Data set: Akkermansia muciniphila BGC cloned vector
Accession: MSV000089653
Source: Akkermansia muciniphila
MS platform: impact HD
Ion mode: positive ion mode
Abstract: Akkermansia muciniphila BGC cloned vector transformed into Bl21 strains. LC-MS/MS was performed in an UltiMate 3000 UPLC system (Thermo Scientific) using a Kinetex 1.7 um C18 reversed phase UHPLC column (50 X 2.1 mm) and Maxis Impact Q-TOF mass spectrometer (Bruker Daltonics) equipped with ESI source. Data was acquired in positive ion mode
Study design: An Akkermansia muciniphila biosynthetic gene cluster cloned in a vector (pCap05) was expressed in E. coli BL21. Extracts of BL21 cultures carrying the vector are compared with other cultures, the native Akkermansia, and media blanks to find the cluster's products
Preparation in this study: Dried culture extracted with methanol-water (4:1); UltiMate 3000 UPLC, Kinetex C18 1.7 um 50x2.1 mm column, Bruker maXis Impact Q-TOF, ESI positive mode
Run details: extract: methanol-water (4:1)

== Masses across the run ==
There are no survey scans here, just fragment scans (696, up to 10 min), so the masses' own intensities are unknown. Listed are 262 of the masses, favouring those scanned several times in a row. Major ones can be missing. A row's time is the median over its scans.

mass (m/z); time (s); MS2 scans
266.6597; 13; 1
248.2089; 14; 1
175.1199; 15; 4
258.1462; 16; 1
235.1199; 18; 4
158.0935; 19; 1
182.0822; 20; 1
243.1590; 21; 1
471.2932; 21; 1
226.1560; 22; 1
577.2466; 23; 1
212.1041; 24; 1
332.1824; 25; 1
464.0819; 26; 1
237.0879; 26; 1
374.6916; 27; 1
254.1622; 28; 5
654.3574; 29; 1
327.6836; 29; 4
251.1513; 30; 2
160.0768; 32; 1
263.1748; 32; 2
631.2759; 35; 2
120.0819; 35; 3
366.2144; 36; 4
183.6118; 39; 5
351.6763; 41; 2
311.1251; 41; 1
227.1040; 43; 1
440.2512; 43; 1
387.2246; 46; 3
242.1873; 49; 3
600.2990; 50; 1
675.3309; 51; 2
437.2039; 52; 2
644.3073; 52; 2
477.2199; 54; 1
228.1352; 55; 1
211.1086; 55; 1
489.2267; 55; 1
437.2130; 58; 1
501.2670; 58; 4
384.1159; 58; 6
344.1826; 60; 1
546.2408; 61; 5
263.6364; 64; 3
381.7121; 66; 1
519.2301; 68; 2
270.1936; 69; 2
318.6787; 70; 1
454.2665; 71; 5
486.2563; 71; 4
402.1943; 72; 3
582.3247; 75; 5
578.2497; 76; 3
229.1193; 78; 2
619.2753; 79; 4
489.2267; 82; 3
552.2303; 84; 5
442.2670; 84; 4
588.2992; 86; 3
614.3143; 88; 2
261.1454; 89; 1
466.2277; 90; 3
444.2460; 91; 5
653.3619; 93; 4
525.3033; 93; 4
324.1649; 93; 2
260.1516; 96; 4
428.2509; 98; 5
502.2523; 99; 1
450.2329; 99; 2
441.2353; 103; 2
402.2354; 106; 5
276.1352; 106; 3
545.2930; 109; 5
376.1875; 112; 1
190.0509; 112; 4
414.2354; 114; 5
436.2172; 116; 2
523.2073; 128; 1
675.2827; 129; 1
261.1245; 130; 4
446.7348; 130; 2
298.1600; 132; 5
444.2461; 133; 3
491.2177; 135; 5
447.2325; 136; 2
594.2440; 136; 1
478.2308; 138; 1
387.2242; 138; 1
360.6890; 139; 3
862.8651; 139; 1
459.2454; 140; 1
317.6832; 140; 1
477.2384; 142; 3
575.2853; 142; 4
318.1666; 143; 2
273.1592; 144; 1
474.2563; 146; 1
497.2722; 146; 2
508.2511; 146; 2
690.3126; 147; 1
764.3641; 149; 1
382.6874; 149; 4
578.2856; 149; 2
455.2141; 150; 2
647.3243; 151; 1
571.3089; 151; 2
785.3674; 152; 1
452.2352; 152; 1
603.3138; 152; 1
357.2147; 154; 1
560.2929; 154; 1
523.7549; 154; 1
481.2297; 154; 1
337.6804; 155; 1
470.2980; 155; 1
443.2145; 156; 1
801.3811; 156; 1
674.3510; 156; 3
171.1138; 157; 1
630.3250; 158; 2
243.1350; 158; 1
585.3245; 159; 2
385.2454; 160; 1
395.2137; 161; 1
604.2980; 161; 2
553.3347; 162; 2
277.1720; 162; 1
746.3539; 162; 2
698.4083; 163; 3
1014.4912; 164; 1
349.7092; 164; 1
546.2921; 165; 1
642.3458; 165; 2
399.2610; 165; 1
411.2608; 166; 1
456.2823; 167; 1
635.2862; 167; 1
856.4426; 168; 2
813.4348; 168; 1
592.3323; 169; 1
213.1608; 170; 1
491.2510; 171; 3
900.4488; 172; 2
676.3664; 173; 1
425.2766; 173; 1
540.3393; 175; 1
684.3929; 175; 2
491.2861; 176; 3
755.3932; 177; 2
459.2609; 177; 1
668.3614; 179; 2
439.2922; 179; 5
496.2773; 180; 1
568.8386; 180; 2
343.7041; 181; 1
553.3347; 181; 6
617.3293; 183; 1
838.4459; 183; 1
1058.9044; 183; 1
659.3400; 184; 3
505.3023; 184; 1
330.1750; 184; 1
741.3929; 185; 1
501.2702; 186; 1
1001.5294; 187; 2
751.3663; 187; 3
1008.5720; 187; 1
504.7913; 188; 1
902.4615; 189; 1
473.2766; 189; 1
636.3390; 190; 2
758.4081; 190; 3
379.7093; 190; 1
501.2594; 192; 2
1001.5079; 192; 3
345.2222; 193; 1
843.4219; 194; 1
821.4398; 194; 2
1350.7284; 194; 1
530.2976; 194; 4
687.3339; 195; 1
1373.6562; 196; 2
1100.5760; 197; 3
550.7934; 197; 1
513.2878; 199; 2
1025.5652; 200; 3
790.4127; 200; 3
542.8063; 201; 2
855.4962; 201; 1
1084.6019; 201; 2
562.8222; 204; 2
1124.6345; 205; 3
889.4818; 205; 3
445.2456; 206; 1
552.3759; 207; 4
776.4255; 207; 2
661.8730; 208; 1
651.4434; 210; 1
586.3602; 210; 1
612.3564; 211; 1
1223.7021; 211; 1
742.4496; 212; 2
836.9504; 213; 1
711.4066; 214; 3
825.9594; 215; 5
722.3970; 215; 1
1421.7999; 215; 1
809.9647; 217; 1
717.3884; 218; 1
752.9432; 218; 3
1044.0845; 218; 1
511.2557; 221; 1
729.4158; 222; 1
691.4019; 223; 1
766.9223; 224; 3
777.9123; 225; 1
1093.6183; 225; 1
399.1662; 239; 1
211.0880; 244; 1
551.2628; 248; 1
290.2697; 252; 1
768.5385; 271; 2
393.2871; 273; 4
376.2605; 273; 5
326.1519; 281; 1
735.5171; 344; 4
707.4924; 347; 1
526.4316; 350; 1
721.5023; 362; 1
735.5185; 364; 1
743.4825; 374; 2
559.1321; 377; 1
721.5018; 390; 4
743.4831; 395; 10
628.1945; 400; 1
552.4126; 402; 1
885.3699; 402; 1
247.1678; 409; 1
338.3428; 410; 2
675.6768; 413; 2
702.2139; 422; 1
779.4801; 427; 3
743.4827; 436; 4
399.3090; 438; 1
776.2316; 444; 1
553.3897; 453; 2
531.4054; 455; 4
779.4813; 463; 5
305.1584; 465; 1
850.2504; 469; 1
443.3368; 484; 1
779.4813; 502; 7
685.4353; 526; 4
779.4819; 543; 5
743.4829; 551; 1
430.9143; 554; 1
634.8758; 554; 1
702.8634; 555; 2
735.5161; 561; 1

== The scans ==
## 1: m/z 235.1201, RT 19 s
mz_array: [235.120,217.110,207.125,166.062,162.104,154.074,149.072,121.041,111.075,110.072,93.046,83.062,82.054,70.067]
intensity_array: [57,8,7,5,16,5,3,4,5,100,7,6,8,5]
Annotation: [M+H]+, C11H14N4O2, C1CCN2C(=O)C(Cc3cnc[nH]3)NC(=O)C12, Cyclo(his-pro) [level 2]. Belongs to Organic acids and derivatives > Carboxylic acids and derivatives.
Peaks:
83.062 C4H7N2+
93.046 C5H5N2+
110.072 C5H8N3+
121.041 C6H5N2O+
149.072 C8H9N2O+ (C3H6N2O lost)
162.104 C9H12N3+ (C2H3NO2 lost)
166.062 C7H8N3O2+ (C4H7N lost)
207.125 C10H15N4O+ (CO lost)
217.110 C11H13N4O+ (H2O lost)
235.120 C11H15N4O2+ precursor

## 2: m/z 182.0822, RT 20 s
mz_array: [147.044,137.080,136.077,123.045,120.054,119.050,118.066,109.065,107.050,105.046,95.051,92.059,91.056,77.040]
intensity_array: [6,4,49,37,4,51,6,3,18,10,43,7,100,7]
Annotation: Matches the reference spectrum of Tyrosine. Formula C9H11NO3, ion [M+H]+, structure NC(Cc1ccc(O)cc1)C(=O)O. Isomers are not excluded. Compound class: Organic acids and derivatives / Carboxylic acids and derivatives.
Peaks:
77.040 C6H5+ phenyl
91.056 C7H7+ benzyl/tropylium
95.051 C6H7O+ (*c1ccc(O)cc1)
107.050 C7H7O+ hydroxybenzyl
109.065 C7H9O+ (*Cc1ccc(O)cc1)
118.066 C8H8N+ (CH2O2 + H2O lost)
119.050 C8H7O+ (CH5NO2 lost)
123.045 C7H7O2+ (C2H5NO lost)
136.077 C8H10NO+ tyrosine immonium
147.044 C9H7O2+ (H2O + NH3 lost)

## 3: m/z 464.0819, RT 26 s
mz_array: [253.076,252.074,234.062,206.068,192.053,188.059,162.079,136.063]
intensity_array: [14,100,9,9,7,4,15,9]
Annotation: [M+H]+ of 2-[[9-[(2S,3S,4R,5R)-3,4-dihydroxy-5-(phosphonooxymethyl)oxolan-2-yl]purin-6-yl]amino]butanedioic acid (C14H18N5O11P); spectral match. O=C(O)CC(Nc1ncnc2c1ncn2C1OC(COP(=O)(O)O)C(O)C1O)C(=O)O. Belongs to Nucleosides, nucleotides, and analogues / Purine nucleotides.
Peaks:
136.063 C5H6N5+ protonated adenine

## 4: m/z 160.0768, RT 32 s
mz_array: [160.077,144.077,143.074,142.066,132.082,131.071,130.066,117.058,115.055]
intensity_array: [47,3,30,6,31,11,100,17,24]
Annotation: [M+H]+ of C10H9NO; best candidate, uncertain: quinolin-4-ylmethanol, OCc1ccnc2ccccc12. Class: Quinolines and derivatives.
Peaks:
115.055 C9H7+ (CH3NO lost)
130.066 C9H8N+ (CH2O lost)
132.082 C9H10N+ (CO lost)
142.066 C10H8N+ (H2O lost)
160.077 C10H10NO+ precursor
Structure candidates for C10H9NO [M+H]+, most likely first:
quinolin-4-ylmethanol, OCc1ccnc2ccccc12 0.60
not listed 0.40

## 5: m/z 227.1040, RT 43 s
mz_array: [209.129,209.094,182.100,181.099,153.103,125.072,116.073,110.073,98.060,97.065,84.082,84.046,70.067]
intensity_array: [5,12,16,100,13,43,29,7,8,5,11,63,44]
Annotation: Tentatively Cyclo(Pro-Glu), O=C(O)CCC1NC(=O)C2CCCN2C1=O or a related isomer (C10H14N2O4, [M+H]+). Class: Carboxylic acids and derivatives.
Peaks:
70.067 C4H8N+
84.046 C4H6NO+
84.082 C5H10N+
97.065 C6H9O+
98.060 C5H8NO+
116.073 C5H10NO2+
125.072 C6H9N2O+
153.103 C8H13N2O+ (C2H2O3 lost)
181.099 C9H13N2O2+ (CH2O2 lost)
209.094 C10H13N2O3+ (H2O lost)

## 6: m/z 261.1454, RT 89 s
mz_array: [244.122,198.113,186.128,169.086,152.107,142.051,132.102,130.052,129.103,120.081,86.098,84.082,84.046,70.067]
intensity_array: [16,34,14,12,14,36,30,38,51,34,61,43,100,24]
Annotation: Tentatively CC(C)CC(NC(CCC(N)=O)C(=O)O)C(=O)O or a related isomer (C11H20N2O5, [M+H]+).
Peaks:
84.046 C4H6NO+
84.082 C5H10N+
86.098 C5H12N+
120.081 C8H10N+
129.103 C6H13N2O+
130.052 C5H8NO3+
132.102 C6H14NO2+
142.051 C6H8NO3+
152.107 C9H14NO+
169.086 C9H13O3+ (C2H8N2O2 lost)
198.113 C10H16NO3+ (CH5NO2 lost)

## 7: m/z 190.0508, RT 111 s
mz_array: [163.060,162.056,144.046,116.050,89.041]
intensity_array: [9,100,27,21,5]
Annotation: Kynurenic acid, C10H7NO3, [M+H]+, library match (level 2). SMILES O=C(O)c1cc(O)c2ccccc2n1 Alternative with the same formula: 1-oxo-1,2-dihydroisoquinoline-3-carboxylic acid (O=C(O)c1cc2ccccc2c(=O)[nH]1).
Peaks:
116.050 C8H6N+ (C2H2O3 lost)
144.046 C9H6NO+ (CH2O2 lost)
162.056 C9H8NO2+ (CO lost)

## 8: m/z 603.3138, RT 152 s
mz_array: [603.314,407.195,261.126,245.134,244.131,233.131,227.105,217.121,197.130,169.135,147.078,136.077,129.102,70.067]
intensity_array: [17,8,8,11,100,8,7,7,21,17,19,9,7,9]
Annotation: [M+H]+ of C29H42N6O8; probably CC(C)C(N)C(=O)N1CCCC1C(=O)NC(Cc1ccc(O)cc1)C(=O)N1CCCC1C(=O)NC(CCC(N)=O)C(=O)O or a near isomer. Class: Polypeptides.
Peaks:
136.077 C8H10NO+
147.078 C5H11N2O3+
169.135 C9H17N2O+
197.130 C10H17N2O2+
233.131 C13H17N2O2+
244.131 C10H18N3O4+
261.126 C14H17N2O3+
603.314 C29H43N6O8+ precursor

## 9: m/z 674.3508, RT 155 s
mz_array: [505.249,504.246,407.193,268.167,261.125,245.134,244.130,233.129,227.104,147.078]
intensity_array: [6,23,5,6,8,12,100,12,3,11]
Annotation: Tentatively CC(N)C(=O)NC(C(=O)N1CCCC1C(=O)NC(Cc1ccc(O)cc1)C(=O)N1CCCC1C(=O)NC(CCC(N)=O)C(=O)O)C(C)C or a related isomer (C32H47N7O9, [M+H]+).
Peaks:
147.078 C5H11N2O3+
233.129 C13H17N2O2+
261.125 C14H17N2O3+
268.167 C13H22N3O3+

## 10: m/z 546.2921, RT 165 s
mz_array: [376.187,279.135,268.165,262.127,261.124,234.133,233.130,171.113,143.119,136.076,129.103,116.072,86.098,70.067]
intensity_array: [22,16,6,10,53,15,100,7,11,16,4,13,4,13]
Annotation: Tentatively CC(N)C(=O)NC(C(=O)N1CCCC1C(=O)NC(Cc1ccc(O)cc1)C(=O)N1CCCC1C(=O)O)C(C)C or a related isomer (C27H39N5O7, [M+H]+). Class: Polypeptides.
Peaks:
70.067 C4H8N+
86.098 C5H12N+
116.072 C5H10NO2+
129.103 C6H13N2O+
136.076 C8H10NO+
143.119 C7H15N2O+
171.113 C8H15N2O2+
233.130 C13H17N2O2+
261.124 C14H17N2O3+
279.135 C14H19N2O4+

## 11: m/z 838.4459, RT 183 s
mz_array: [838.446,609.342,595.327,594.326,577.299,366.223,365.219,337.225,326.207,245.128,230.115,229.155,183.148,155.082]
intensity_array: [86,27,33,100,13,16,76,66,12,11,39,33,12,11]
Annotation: Tentatively CCC(C)C(NC(=O)C1CCCN1C(=O)CNC(=O)C1CCCN1C(=O)C(Cc1ccccc1)NC(=O)C1CCCN1)C(=O)N1CCCC1C(=O)NC(CC(N)=O)C(=O)O or a related isomer (C41H59N9O10, [M+H]+). Class: Peptidomimetics.
Peaks:
155.082 C7H11N2O2+
838.446 C41H60N9O10+ precursor

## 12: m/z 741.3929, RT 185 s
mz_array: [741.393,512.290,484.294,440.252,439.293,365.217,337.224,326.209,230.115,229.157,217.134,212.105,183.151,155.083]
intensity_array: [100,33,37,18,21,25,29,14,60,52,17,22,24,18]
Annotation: Tentatively CCC(C)C(NC(=O)C1CCCN1C(=O)CNC(=O)C1CCCN1C(=O)C(N)Cc1ccccc1)C(=O)N1CCCC1C(=O)NC(CC(N)=O)C(=O)O or a related isomer (C36H52N8O9, [M+H]+).
Peaks:
155.083 C7H11N2O2+
183.151 C10H19N2O+
212.105 C9H14N3O3+
217.134 C13H17N2O+
229.157 C11H21N2O3+
230.115 C9H16N3O4+
741.393 C36H53N8O9+ precursor
Structure candidates for C36H52N8O9 [M+H]+, most likely first:
CCC(C)C(NC(=O)C1CCCN1C(=O)CNC(=O)C1CCCN1C(=O)C(N)Cc1ccccc1)C(=O)N1CCCC1C(=O)NC(CC(N)=O)C(=O)O 0.35
not listed 0.65

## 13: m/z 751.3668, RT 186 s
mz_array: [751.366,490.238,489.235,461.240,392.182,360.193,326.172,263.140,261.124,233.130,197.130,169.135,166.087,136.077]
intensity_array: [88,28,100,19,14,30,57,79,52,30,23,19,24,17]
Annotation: [M+H]+ of C38H50N6O10; probably CC(C)C(NC(=O)C1CCCN1C(=O)C(N)Cc1ccc(O)cc1)C(=O)NC(CCC(=O)O)C(=O)N1CCCC1C(=O)NC(Cc1ccccc1)C(=O)O or a near isomer. Class: Carboxylic acids and derivatives.
Peaks:
136.077 C8H10NO+
166.087 C9H12NO2+
169.135 C9H17N2O+
197.130 C10H17N2O2+
233.130 C13H17N2O2+
261.124 C14H17N2O3+
263.140 C14H19N2O3+
326.172 C15H24N3O5+
751.366 C38H51N6O10+ precursor

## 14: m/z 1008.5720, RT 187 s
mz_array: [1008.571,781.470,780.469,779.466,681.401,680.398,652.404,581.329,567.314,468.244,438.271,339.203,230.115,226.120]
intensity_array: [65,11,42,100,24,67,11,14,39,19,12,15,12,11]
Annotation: Tentatively CCC(C)C(NC(=O)C(CCC(=O)O)NC(=O)C(CC(C)C)NC(=O)C(CCC(N)=O)NC(=O)C1CCCN1C(=O)C(N)C(C)C)C(=O)NC(C(=O)N1CCCC1C(=O)NC(CC(N)=O)C(=O)O)C(C)C or a related isomer (C46H77N11O14, [M+H]+).
Peaks:
226.120 C10H16N3O3+
1008.571 C46H78N11O14+ precursor

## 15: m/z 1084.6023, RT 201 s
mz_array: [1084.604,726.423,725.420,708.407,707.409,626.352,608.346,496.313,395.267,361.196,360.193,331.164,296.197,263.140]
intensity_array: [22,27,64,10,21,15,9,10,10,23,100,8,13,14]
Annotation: Tentatively CC(C)C(NC(=O)C(NC(=O)C1CCCN1C(=O)C(NC(=O)C(CCC(N)=O)NC(=O)C(N)C(C)O)C(C)O)C(C)C)C(=O)NC(C(=O)N1CCCC1C(=O)N1CCCC1C(=O)NC(Cc1ccccc1)C(=O)O)C(C)C or a related isomer (C52H81N11O14, [M+H]+).
Structure candidates for C52H81N11O14 [M+H]+, most likely first:
CC(C)C(NC(=O)C(NC(=O)C1CCCN1C(=O)C(NC(=O)C(CCC(N)=O)NC(=O)C(N)C(C)O)C(C)O)C(C)C)C(=O)NC(C(=O)N1CCCC1C(=O)N1CCCC1C(=O)NC(Cc1ccccc1)C(=O)O)C(C)C 0.15
not listed 0.85

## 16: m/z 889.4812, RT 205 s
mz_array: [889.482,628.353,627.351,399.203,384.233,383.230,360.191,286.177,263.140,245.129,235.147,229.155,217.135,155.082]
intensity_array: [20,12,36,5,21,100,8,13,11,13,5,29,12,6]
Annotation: Tentatively CCC(C)C(NC(=O)C1CCCN1C(=O)CNC(=O)C1CCCN1C(=O)C(Cc1ccccc1)NC(=O)C1CCCN1C(=O)C(Cc1ccc(O)cc1)NC(=O)C(N)C(C)C)C(=O)O or a related isomer (C46H64N8O10, [M+H]+). Class: Carboxylic acids and derivatives.
Peaks:
155.082 C7H11N2O2+
217.135 C13H17N2O+
235.147 C13H19N2O2+
286.177 C13H24N3O4+
889.482 C46H65N8O10+ precursor
Structure candidates for C46H64N8O10 [M+H]+, most likely first:
CCC(C)C(NC(=O)C1CCCN1C(=O)CNC(=O)C1CCCN1C(=O)C(Cc1ccccc1)NC(=O)C1CCCN1C(=O)C(Cc1ccc(O)cc1)NC(=O)C(N)C(C)C)C(=O)O 0.38
not listed 0.62

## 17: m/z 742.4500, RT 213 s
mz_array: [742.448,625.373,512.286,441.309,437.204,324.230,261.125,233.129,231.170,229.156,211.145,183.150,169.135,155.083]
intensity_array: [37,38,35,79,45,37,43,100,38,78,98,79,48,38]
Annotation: Tentatively CCC(C)C(NC(=O)C(NC(=O)C1CCCN1C(=O)C(Cc1ccccc1)NC(=O)C1CCCN1C(=O)CN)C(C)CC)C(=O)NC(C(=O)O)C(C)C or a related isomer (C38H59N7O8, [M+H]+). Class: Polypeptides.
Peaks:
155.083 C7H11N2O2+
169.135 C9H17N2O+
183.150 C10H19N2O+
211.145 C11H19N2O2+
229.156 C11H21N2O3+
233.129 C13H17N2O2+
261.125 C14H17N2O3+
324.230 C17H30N3O3+
437.204 C20H29N4O7+
512.286 C22H38N7O7+
742.448 C38H60N7O8+ precursor
Structure candidates for C38H59N7O8 [M+H]+, most likely first:
CCC(C)C(NC(=O)C(NC(=O)C1CCCN1C(=O)C(Cc1ccccc1)NC(=O)C1CCCN1C(=O)CN)C(C)CC)C(=O)NC(C(=O)O)C(C)C 0.29
CCC(C)C(NC(=O)C1CCCN1C(=O)C(Cc1ccccc1)NC(=O)C1CCCN1C(=O)CN)C(=O)NC(CC(C)C)C(=O)NC(C(=O)O)C(C)C 0.22
not listed 0.49

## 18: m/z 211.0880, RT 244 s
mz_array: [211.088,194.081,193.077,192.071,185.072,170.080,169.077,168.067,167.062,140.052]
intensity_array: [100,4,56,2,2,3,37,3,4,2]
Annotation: [M+H]+ of C13H10N2O: 1-acetyl beta carboline, CC(=O)c1nccc2c1[nH]c1ccccc12.
Peaks:
167.062 C11H7N2+ (C2H4O lost)
169.077 C11H9N2+ (C2H2O lost)
185.072 C11H9N2O+ (C2H2 lost)
193.077 C13H9N2+ (H2O lost)
211.088 C13H11N2O+ precursor
Structure candidates for C13H10N2O [M+H]+, most likely first:
1-acetyl beta carboline, CC(=O)c1nccc2c1[nH]c1ccccc12 0.94
not listed 0.06

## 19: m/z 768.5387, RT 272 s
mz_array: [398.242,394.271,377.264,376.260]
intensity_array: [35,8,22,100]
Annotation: [2M+NH4]+ of C21H33N3O3; best candidate, uncertain: CC(C)(C)C(=O)Nc1cc(NC(=O)C(C)(C)C)cc(NC(=O)C(C)(C)C)c1. Another ion of the same compound would help confirm this.
Peaks:
398.242 C18H32N5O5+

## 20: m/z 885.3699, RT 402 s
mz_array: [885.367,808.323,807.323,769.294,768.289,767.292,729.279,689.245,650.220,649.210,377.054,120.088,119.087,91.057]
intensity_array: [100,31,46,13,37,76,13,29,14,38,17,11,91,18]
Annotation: [M+H]+ of C53H58O8P2; best candidate, uncertain: CC(C)(c1ccccc1)c1ccc(OP2(=O)OCC3(CO2)COP(=O)(Oc2ccc(C(C)(C)c4ccccc4)cc2C(C)(C)c2ccccc2)OC3)c(C(C)(C)c2ccccc2)c1.
Peaks:
119.087 C9H11+
649.210 C42H35O3P2+
729.279 C41H47O8P2+
807.323 C47H53O8P2+ (C6H6 lost)
885.367 C53H59O8P2+ precursor
Structure candidates for C53H58O8P2 [M+H]+, most likely first:
CC(C)(c1ccccc1)c1ccc(OP2(=O)OCC3(CO2)COP(=O)(Oc2ccc(C(C)(C)c4ccccc4)cc2C(C)(C)c2ccccc2)OC3)c(C(C)(C)c2ccccc2)c1 0.54
not listed 0.46

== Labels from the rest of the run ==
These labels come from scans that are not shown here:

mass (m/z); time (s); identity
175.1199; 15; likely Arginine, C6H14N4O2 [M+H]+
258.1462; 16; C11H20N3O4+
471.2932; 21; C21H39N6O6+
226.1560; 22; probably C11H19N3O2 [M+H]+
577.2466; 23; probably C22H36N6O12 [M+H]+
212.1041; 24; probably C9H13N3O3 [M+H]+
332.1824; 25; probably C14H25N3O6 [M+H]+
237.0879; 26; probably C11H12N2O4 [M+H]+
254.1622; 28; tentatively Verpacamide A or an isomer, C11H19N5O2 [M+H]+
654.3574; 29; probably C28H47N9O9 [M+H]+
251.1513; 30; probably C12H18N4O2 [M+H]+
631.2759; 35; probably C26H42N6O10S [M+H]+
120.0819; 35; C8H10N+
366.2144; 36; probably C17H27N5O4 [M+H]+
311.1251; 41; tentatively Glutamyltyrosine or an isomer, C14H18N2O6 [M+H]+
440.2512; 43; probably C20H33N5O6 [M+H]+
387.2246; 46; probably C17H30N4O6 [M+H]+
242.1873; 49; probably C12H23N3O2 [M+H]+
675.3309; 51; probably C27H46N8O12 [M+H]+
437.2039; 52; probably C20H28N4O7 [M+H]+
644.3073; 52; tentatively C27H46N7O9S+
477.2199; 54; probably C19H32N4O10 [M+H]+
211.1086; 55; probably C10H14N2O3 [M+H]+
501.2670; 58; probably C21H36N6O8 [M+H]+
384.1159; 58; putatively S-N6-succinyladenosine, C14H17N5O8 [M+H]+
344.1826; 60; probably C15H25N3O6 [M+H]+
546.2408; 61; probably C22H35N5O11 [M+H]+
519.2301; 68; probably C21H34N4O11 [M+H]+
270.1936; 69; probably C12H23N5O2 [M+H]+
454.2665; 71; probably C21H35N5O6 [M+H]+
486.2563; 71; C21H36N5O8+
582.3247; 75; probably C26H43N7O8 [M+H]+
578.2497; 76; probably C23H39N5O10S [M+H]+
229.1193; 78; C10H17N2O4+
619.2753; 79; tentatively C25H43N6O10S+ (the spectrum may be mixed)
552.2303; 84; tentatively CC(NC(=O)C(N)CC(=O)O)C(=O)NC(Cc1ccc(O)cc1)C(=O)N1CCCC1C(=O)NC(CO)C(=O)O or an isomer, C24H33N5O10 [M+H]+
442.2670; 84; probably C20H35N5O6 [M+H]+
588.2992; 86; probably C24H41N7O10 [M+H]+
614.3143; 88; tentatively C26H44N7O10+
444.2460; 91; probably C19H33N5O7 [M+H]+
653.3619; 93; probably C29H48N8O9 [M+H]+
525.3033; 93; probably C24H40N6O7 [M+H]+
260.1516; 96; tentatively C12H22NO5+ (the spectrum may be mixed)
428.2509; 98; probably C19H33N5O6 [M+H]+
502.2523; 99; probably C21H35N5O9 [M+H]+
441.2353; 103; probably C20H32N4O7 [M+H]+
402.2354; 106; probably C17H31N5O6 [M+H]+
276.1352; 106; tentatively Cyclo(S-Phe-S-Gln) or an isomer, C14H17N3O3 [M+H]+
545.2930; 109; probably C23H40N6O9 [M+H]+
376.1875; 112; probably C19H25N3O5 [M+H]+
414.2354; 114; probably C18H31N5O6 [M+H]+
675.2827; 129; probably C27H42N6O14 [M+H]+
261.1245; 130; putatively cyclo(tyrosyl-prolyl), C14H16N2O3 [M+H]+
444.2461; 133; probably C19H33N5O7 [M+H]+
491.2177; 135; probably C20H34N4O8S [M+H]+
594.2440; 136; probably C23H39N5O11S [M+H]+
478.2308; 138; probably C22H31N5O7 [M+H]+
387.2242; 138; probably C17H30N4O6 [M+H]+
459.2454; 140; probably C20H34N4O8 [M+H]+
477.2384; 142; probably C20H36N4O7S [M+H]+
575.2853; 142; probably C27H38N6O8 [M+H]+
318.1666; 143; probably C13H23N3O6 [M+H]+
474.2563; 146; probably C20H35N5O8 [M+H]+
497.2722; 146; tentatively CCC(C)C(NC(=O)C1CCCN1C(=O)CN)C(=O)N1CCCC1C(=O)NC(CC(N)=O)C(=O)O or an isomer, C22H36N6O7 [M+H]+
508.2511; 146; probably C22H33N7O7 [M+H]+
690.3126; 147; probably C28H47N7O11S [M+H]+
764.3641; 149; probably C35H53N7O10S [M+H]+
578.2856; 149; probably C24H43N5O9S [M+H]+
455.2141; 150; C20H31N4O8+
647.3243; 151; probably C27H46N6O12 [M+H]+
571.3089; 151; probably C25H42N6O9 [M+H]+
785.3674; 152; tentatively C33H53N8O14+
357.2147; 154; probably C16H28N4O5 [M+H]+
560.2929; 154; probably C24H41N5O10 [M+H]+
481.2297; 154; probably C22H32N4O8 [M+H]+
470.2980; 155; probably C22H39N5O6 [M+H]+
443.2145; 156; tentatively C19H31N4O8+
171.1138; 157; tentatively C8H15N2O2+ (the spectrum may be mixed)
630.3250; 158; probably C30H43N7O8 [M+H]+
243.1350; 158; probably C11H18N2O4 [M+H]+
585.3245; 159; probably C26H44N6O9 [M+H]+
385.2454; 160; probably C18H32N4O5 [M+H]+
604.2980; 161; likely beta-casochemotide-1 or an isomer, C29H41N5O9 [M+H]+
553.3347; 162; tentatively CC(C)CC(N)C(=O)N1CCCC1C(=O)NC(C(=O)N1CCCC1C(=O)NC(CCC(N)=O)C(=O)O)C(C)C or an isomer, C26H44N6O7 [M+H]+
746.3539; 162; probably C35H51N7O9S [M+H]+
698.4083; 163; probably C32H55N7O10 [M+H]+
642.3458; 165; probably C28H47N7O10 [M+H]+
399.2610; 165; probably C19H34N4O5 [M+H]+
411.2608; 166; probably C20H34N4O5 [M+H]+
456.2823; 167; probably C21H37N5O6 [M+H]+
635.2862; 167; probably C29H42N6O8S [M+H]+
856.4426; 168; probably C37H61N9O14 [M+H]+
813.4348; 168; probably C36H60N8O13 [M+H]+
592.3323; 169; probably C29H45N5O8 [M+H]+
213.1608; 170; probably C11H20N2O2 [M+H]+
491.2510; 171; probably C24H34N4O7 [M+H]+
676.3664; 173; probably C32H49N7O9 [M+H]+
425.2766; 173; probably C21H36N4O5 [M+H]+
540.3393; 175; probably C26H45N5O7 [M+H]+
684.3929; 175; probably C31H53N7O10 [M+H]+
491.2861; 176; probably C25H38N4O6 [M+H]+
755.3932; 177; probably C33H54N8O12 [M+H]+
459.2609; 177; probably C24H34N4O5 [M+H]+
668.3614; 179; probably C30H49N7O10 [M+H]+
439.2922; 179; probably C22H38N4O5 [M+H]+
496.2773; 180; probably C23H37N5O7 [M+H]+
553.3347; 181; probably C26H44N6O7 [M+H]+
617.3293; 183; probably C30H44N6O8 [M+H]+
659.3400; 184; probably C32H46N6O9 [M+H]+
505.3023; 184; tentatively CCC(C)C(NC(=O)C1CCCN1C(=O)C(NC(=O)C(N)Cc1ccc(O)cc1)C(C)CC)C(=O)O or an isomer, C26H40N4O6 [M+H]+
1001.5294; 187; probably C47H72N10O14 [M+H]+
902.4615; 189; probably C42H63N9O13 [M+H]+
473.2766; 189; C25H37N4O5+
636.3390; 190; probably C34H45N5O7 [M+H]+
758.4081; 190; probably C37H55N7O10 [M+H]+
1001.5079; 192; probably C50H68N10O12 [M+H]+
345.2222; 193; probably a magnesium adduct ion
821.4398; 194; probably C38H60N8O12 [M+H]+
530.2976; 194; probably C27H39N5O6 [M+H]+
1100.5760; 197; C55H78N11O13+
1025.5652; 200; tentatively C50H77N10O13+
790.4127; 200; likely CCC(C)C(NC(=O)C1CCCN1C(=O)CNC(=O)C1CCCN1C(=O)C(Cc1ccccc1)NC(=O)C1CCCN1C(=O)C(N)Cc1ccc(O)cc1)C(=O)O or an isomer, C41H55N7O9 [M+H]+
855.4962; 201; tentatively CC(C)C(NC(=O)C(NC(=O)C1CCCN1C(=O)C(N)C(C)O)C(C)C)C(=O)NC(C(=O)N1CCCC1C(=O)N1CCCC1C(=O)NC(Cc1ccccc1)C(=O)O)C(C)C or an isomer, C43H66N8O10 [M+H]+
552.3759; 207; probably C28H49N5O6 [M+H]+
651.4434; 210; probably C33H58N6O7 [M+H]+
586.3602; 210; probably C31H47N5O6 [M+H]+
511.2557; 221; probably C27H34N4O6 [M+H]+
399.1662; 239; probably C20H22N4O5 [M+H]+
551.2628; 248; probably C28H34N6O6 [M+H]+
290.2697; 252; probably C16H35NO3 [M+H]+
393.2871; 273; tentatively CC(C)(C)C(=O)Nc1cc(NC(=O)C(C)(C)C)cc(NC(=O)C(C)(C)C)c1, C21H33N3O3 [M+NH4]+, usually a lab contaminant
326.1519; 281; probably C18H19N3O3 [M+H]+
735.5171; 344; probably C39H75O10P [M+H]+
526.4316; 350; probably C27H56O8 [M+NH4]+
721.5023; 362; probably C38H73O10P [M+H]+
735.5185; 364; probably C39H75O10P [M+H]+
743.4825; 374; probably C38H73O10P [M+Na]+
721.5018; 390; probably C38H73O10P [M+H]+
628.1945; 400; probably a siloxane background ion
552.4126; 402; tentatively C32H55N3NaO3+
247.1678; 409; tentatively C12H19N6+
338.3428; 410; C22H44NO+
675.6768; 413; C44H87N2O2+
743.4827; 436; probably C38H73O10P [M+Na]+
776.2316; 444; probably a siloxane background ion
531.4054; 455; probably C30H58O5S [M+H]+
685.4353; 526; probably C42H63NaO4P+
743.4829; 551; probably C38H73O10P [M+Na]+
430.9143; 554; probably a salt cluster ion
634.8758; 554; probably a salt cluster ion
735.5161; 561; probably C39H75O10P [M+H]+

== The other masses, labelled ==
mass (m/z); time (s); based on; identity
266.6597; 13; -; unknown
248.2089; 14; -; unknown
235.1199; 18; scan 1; putatively Cyclo(his-pro), C11H14N4O2 [M+H]+
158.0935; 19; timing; probably [M+H-NH3]+ of the molecule that gives 175.1199 (likely Arginine)
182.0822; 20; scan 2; putatively Tyrosine, C9H11NO3 [M+H]+
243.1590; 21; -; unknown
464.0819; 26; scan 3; putatively 2-[[9-[(2S,3S,4R,5R)-3,4-dihydroxy-5-(phosphonooxymethyl)oxolan-2-yl]purin-6-yl]amino]butanedioic acid, C14H18N5O11P [M+H]+
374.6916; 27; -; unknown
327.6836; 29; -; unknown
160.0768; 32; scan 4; tentatively quinolin-4-ylmethanol, C10H9NO [M+H]+
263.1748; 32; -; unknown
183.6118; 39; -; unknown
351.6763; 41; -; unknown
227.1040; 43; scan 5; tentatively Cyclo(Pro-Glu) or an isomer, C10H14N2O4 [M+H]+
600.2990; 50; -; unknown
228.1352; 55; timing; probably [M+NH4]+ of the molecule that gives 211.1086 (C10H14N2O3)
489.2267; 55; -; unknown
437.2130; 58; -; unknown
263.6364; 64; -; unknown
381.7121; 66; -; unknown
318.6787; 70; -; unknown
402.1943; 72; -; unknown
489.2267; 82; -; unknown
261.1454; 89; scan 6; tentatively CC(C)CC(NC(CCC(N)=O)C(=O)O)C(=O)O or an isomer, C11H20N2O5 [M+H]+
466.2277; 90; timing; probably [M+Na]+ of the molecule that gives 444.2460 (C19H33N5O7)
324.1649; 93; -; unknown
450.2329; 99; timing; probably [M+Na]+ of the molecule that gives 428.2509 (C19H33N5O6)
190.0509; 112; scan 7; putatively Kynurenic acid or an isomer, C10H7NO3 [M+H]+
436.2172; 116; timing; probably [M+Na]+ of the molecule that gives 414.2354 (C18H31N5O6)
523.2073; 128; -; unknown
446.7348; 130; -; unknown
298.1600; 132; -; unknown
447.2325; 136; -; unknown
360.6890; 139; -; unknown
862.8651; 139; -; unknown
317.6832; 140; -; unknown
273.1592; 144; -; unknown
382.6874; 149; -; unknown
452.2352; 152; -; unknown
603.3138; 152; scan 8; likely CC(C)C(N)C(=O)N1CCCC1C(=O)NC(Cc1ccc(O)cc1)C(=O)N1CCCC1C(=O)NC(CCC(N)=O)C(=O)O or an isomer, C29H42N6O8 [M+H]+
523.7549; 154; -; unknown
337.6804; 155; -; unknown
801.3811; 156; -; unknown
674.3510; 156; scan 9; tentatively CC(N)C(=O)NC(C(=O)N1CCCC1C(=O)NC(Cc1ccc(O)cc1)C(=O)N1CCCC1C(=O)NC(CCC(N)=O)C(=O)O)C(C)C or an isomer, C32H47N7O9 [M+H]+
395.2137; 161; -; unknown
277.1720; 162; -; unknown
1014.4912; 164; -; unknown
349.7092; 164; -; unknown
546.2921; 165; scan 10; tentatively CC(N)C(=O)NC(C(=O)N1CCCC1C(=O)NC(Cc1ccc(O)cc1)C(=O)N1CCCC1C(=O)O)C(C)C or an isomer, C27H39N5O7 [M+H]+
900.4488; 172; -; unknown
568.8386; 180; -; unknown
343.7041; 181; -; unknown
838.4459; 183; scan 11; tentatively CCC(C)C(NC(=O)C1CCCN1C(=O)CNC(=O)C1CCCN1C(=O)C(Cc1ccccc1)NC(=O)C1CCCN1)C(=O)N1CCCC1C(=O)NC(CC(N)=O)C(=O)O or an isomer, C41H59N9O10 [M+H]+
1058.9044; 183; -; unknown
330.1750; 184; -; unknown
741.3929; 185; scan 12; tentatively CCC(C)C(NC(=O)C1CCCN1C(=O)CNC(=O)C1CCCN1C(=O)C(N)Cc1ccccc1)C(=O)N1CCCC1C(=O)NC(CC(N)=O)C(=O)O or an isomer, C36H52N8O9 [M+H]+
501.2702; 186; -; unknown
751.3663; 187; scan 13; likely CC(C)C(NC(=O)C1CCCN1C(=O)C(N)Cc1ccc(O)cc1)C(=O)NC(CCC(=O)O)C(=O)N1CCCC1C(=O)NC(Cc1ccccc1)C(=O)O or an isomer, C38H50N6O10 [M+H]+
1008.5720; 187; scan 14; tentatively CCC(C)C(NC(=O)C(CCC(=O)O)NC(=O)C(CC(C)C)NC(=O)C(CCC(N)=O)NC(=O)C1CCCN1C(=O)C(N)C(C)C)C(=O)NC(C(=O)N1CCCC1C(=O)NC(CC(N)=O)C(=O)O)C(C)C or an isomer, C46H77N11O14 [M+H]+
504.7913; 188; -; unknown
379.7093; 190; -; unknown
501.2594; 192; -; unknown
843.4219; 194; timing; probably [M+Na]+ of the molecule that gives 821.4398 (C38H60N8O12)
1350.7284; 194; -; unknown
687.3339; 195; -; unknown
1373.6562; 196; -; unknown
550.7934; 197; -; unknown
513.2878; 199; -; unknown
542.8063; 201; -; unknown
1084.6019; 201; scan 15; tentatively CC(C)C(NC(=O)C(NC(=O)C1CCCN1C(=O)C(NC(=O)C(CCC(N)=O)NC(=O)C(N)C(C)O)C(C)O)C(C)C)C(=O)NC(C(=O)N1CCCC1C(=O)N1CCCC1C(=O)NC(Cc1ccccc1)C(=O)O)C(C)C or an isomer, C52H81N11O14 [M+H]+
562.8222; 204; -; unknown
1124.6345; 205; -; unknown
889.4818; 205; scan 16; tentatively CCC(C)C(NC(=O)C1CCCN1C(=O)CNC(=O)C1CCCN1C(=O)C(Cc1ccccc1)NC(=O)C1CCCN1C(=O)C(Cc1ccc(O)cc1)NC(=O)C(N)C(C)C)C(=O)O or an isomer, C46H64N8O10 [M+H]+
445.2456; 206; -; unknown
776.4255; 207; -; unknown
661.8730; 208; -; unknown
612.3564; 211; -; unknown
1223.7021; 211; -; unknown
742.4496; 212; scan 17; tentatively CCC(C)C(NC(=O)C(NC(=O)C1CCCN1C(=O)C(Cc1ccccc1)NC(=O)C1CCCN1C(=O)CN)C(C)CC)C(=O)NC(C(=O)O)C(C)C or an isomer, C38H59N7O8 [M+H]+
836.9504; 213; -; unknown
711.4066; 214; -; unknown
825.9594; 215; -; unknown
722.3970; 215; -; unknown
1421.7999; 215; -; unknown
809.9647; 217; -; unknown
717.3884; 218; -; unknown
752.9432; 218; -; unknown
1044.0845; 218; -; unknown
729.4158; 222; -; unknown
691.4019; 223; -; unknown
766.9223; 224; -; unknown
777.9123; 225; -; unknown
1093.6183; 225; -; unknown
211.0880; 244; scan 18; 1-acetyl beta carboline, C13H10N2O [M+H]+
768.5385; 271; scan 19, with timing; probably [2M+NH4]+ of the molecule that gives 393.2871 (C21H33N3O3), usually a lab contaminant
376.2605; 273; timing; probably [M+H]+ of the molecule that gives 393.2871 (C21H33N3O3), usually a lab contaminant
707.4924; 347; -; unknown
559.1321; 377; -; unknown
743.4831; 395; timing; probably [M+Na]+ of the molecule that gives 721.5018 (C38H73O10P)
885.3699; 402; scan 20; tentatively CC(C)(c1ccccc1)c1ccc(OP2(=O)OCC3(CO2)COP(=O)(Oc2ccc(C(C)(C)c4ccccc4)cc2C(C)(C)c2ccccc2)OC3)c(C(C)(C)c2ccccc2)c1, C53H58O8P2 [M+H]+, usually a lab contaminant
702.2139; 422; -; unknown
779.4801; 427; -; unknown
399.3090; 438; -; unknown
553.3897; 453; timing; probably [M+Na]+ of the molecule that gives 531.4054 (C30H58O5S)
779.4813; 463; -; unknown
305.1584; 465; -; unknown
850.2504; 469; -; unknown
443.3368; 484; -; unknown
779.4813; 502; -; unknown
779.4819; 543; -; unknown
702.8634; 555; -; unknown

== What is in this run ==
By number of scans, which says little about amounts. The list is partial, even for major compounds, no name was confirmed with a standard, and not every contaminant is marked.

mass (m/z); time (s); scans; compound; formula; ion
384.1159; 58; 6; putatively S-N6-succinyladenosine; C14H17N5O8; [M+H]+
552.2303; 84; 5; tentatively CC(NC(=O)C(N)CC(=O)O)C(=O)NC(Cc1ccc(O)cc1)C(=O)N1CCCC1C(=O)NC(CO)C(=O)O or an isomer; C24H33N5O10; [M+H]+
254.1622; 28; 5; tentatively Verpacamide A or an isomer; C11H19N5O2; [M+H]+
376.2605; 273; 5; tentatively CC(C)(C)C(=O)Nc1cc(NC(=O)C(C)(C)C)cc(NC(=O)C(C)(C)C)c1, usually a lab contaminant; C21H33N3O3; probably [M+H]+
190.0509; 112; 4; putatively Kynurenic acid or an isomer; C10H7NO3; [M+H]+
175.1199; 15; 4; likely Arginine; C6H14N4O2; [M+H]+
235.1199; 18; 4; putatively Cyclo(his-pro); C11H14N4O2; [M+H]+
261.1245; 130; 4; putatively cyclo(tyrosyl-prolyl); C14H16N2O3; [M+H]+
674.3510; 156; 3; tentatively CC(N)C(=O)NC(C(=O)N1CCCC1C(=O)NC(Cc1ccc(O)cc1)C(=O)N1CCCC1C(=O)NC(CCC(N)=O)C(=O)O)C(C)C or an isomer; C32H47N7O9; [M+H]+
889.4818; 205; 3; tentatively CCC(C)C(NC(=O)C1CCCN1C(=O)CNC(=O)C1CCCN1C(=O)C(Cc1ccccc1)NC(=O)C1CCCN1C(=O)C(Cc1ccc(O)cc1)NC(=O)C(N)C(C)C)C(=O)O or an isomer; C46H64N8O10; [M+H]+
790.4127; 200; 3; likely CCC(C)C(NC(=O)C1CCCN1C(=O)CNC(=O)C1CCCN1C(=O)C(Cc1ccccc1)NC(=O)C1CCCN1C(=O)C(N)Cc1ccc(O)cc1)C(=O)O or an isomer; C41H55N7O9; [M+H]+
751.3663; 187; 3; likely CC(C)C(NC(=O)C1CCCN1C(=O)C(N)Cc1ccc(O)cc1)C(=O)NC(CCC(=O)O)C(=O)N1CCCC1C(=O)NC(Cc1ccccc1)C(=O)O or an isomer; C38H50N6O10; [M+H]+
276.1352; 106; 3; tentatively Cyclo(S-Phe-S-Gln) or an isomer; C14H17N3O3; [M+H]+
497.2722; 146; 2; tentatively CCC(C)C(NC(=O)C1CCCN1C(=O)CN)C(=O)N1CCCC1C(=O)NC(CC(N)=O)C(=O)O or an isomer; C22H36N6O7; [M+H]+
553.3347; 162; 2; tentatively CC(C)CC(N)C(=O)N1CCCC1C(=O)NC(C(=O)N1CCCC1C(=O)NC(CCC(N)=O)C(=O)O)C(C)C or an isomer; C26H44N6O7; [M+H]+
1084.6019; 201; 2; tentatively CC(C)C(NC(=O)C(NC(=O)C1CCCN1C(=O)C(NC(=O)C(CCC(N)=O)NC(=O)C(N)C(C)O)C(C)O)C(C)C)C(=O)NC(C(=O)N1CCCC1C(=O)N1CCCC1C(=O)NC(Cc1ccccc1)C(=O)O)C(C)C or an isomer; C52H81N11O14; [M+H]+
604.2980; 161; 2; likely beta-casochemotide-1 or an isomer; C29H41N5O9; [M+H]+
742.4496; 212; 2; tentatively CCC(C)C(NC(=O)C(NC(=O)C1CCCN1C(=O)C(Cc1ccccc1)NC(=O)C1CCCN1C(=O)CN)C(C)CC)C(=O)NC(C(=O)O)C(C)C or an isomer; C38H59N7O8; [M+H]+
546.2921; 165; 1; tentatively CC(N)C(=O)NC(C(=O)N1CCCC1C(=O)NC(Cc1ccc(O)cc1)C(=O)N1CCCC1C(=O)O)C(C)C or an isomer; C27H39N5O7; [M+H]+
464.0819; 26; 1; putatively 2-[[9-[(2S,3S,4R,5R)-3,4-dihydroxy-5-(phosphonooxymethyl)oxolan-2-yl]purin-6-yl]amino]butanedioic acid; C14H18N5O11P; [M+H]+
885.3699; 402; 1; tentatively CC(C)(c1ccccc1)c1ccc(OP2(=O)OCC3(CO2)COP(=O)(Oc2ccc(C(C)(C)c4ccccc4)cc2C(C)(C)c2ccccc2)OC3)c(C(C)(C)c2ccccc2)c1, usually a lab contaminant; C53H58O8P2; [M+H]+
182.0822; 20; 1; putatively Tyrosine; C9H11NO3; [M+H]+
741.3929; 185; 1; tentatively CCC(C)C(NC(=O)C1CCCN1C(=O)CNC(=O)C1CCCN1C(=O)C(N)Cc1ccccc1)C(=O)N1CCCC1C(=O)NC(CC(N)=O)C(=O)O or an isomer; C36H52N8O9; [M+H]+
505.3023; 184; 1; tentatively CCC(C)C(NC(=O)C1CCCN1C(=O)C(NC(=O)C(N)Cc1ccc(O)cc1)C(C)CC)C(=O)O or an isomer; C26H40N4O6; [M+H]+
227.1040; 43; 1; tentatively Cyclo(Pro-Glu) or an isomer; C10H14N2O4; [M+H]+
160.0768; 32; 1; tentatively quinolin-4-ylmethanol; C10H9NO; [M+H]+
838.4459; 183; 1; tentatively CCC(C)C(NC(=O)C1CCCN1C(=O)CNC(=O)C1CCCN1C(=O)C(Cc1ccccc1)NC(=O)C1CCCN1)C(=O)N1CCCC1C(=O)NC(CC(N)=O)C(=O)O or an isomer; C41H59N9O10; [M+H]+
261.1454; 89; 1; tentatively CC(C)CC(NC(CCC(N)=O)C(=O)O)C(=O)O or an isomer; C11H20N2O5; [M+H]+
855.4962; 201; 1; tentatively CC(C)C(NC(=O)C(NC(=O)C1CCCN1C(=O)C(N)C(C)O)C(C)C)C(=O)NC(C(=O)N1CCCC1C(=O)N1CCCC1C(=O)NC(Cc1ccccc1)C(=O)O)C(C)C or an isomer; C43H66N8O10; [M+H]+
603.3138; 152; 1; likely CC(C)C(N)C(=O)N1CCCC1C(=O)NC(Cc1ccc(O)cc1)C(=O)N1CCCC1C(=O)NC(CCC(N)=O)C(=O)O or an isomer; C29H42N6O8; [M+H]+
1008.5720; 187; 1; tentatively CCC(C)C(NC(=O)C(CCC(=O)O)NC(=O)C(CC(C)C)NC(=O)C(CCC(N)=O)NC(=O)C1CCCN1C(=O)C(N)C(C)C)C(=O)NC(C(=O)N1CCCC1C(=O)NC(CC(N)=O)C(=O)O)C(C)C or an isomer; C46H77N11O14; [M+H]+
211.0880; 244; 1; 1-acetyl beta carboline; C13H10N2O; [M+H]+
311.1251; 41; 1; tentatively Glutamyltyrosine or an isomer; C14H18N2O6; [M+H]+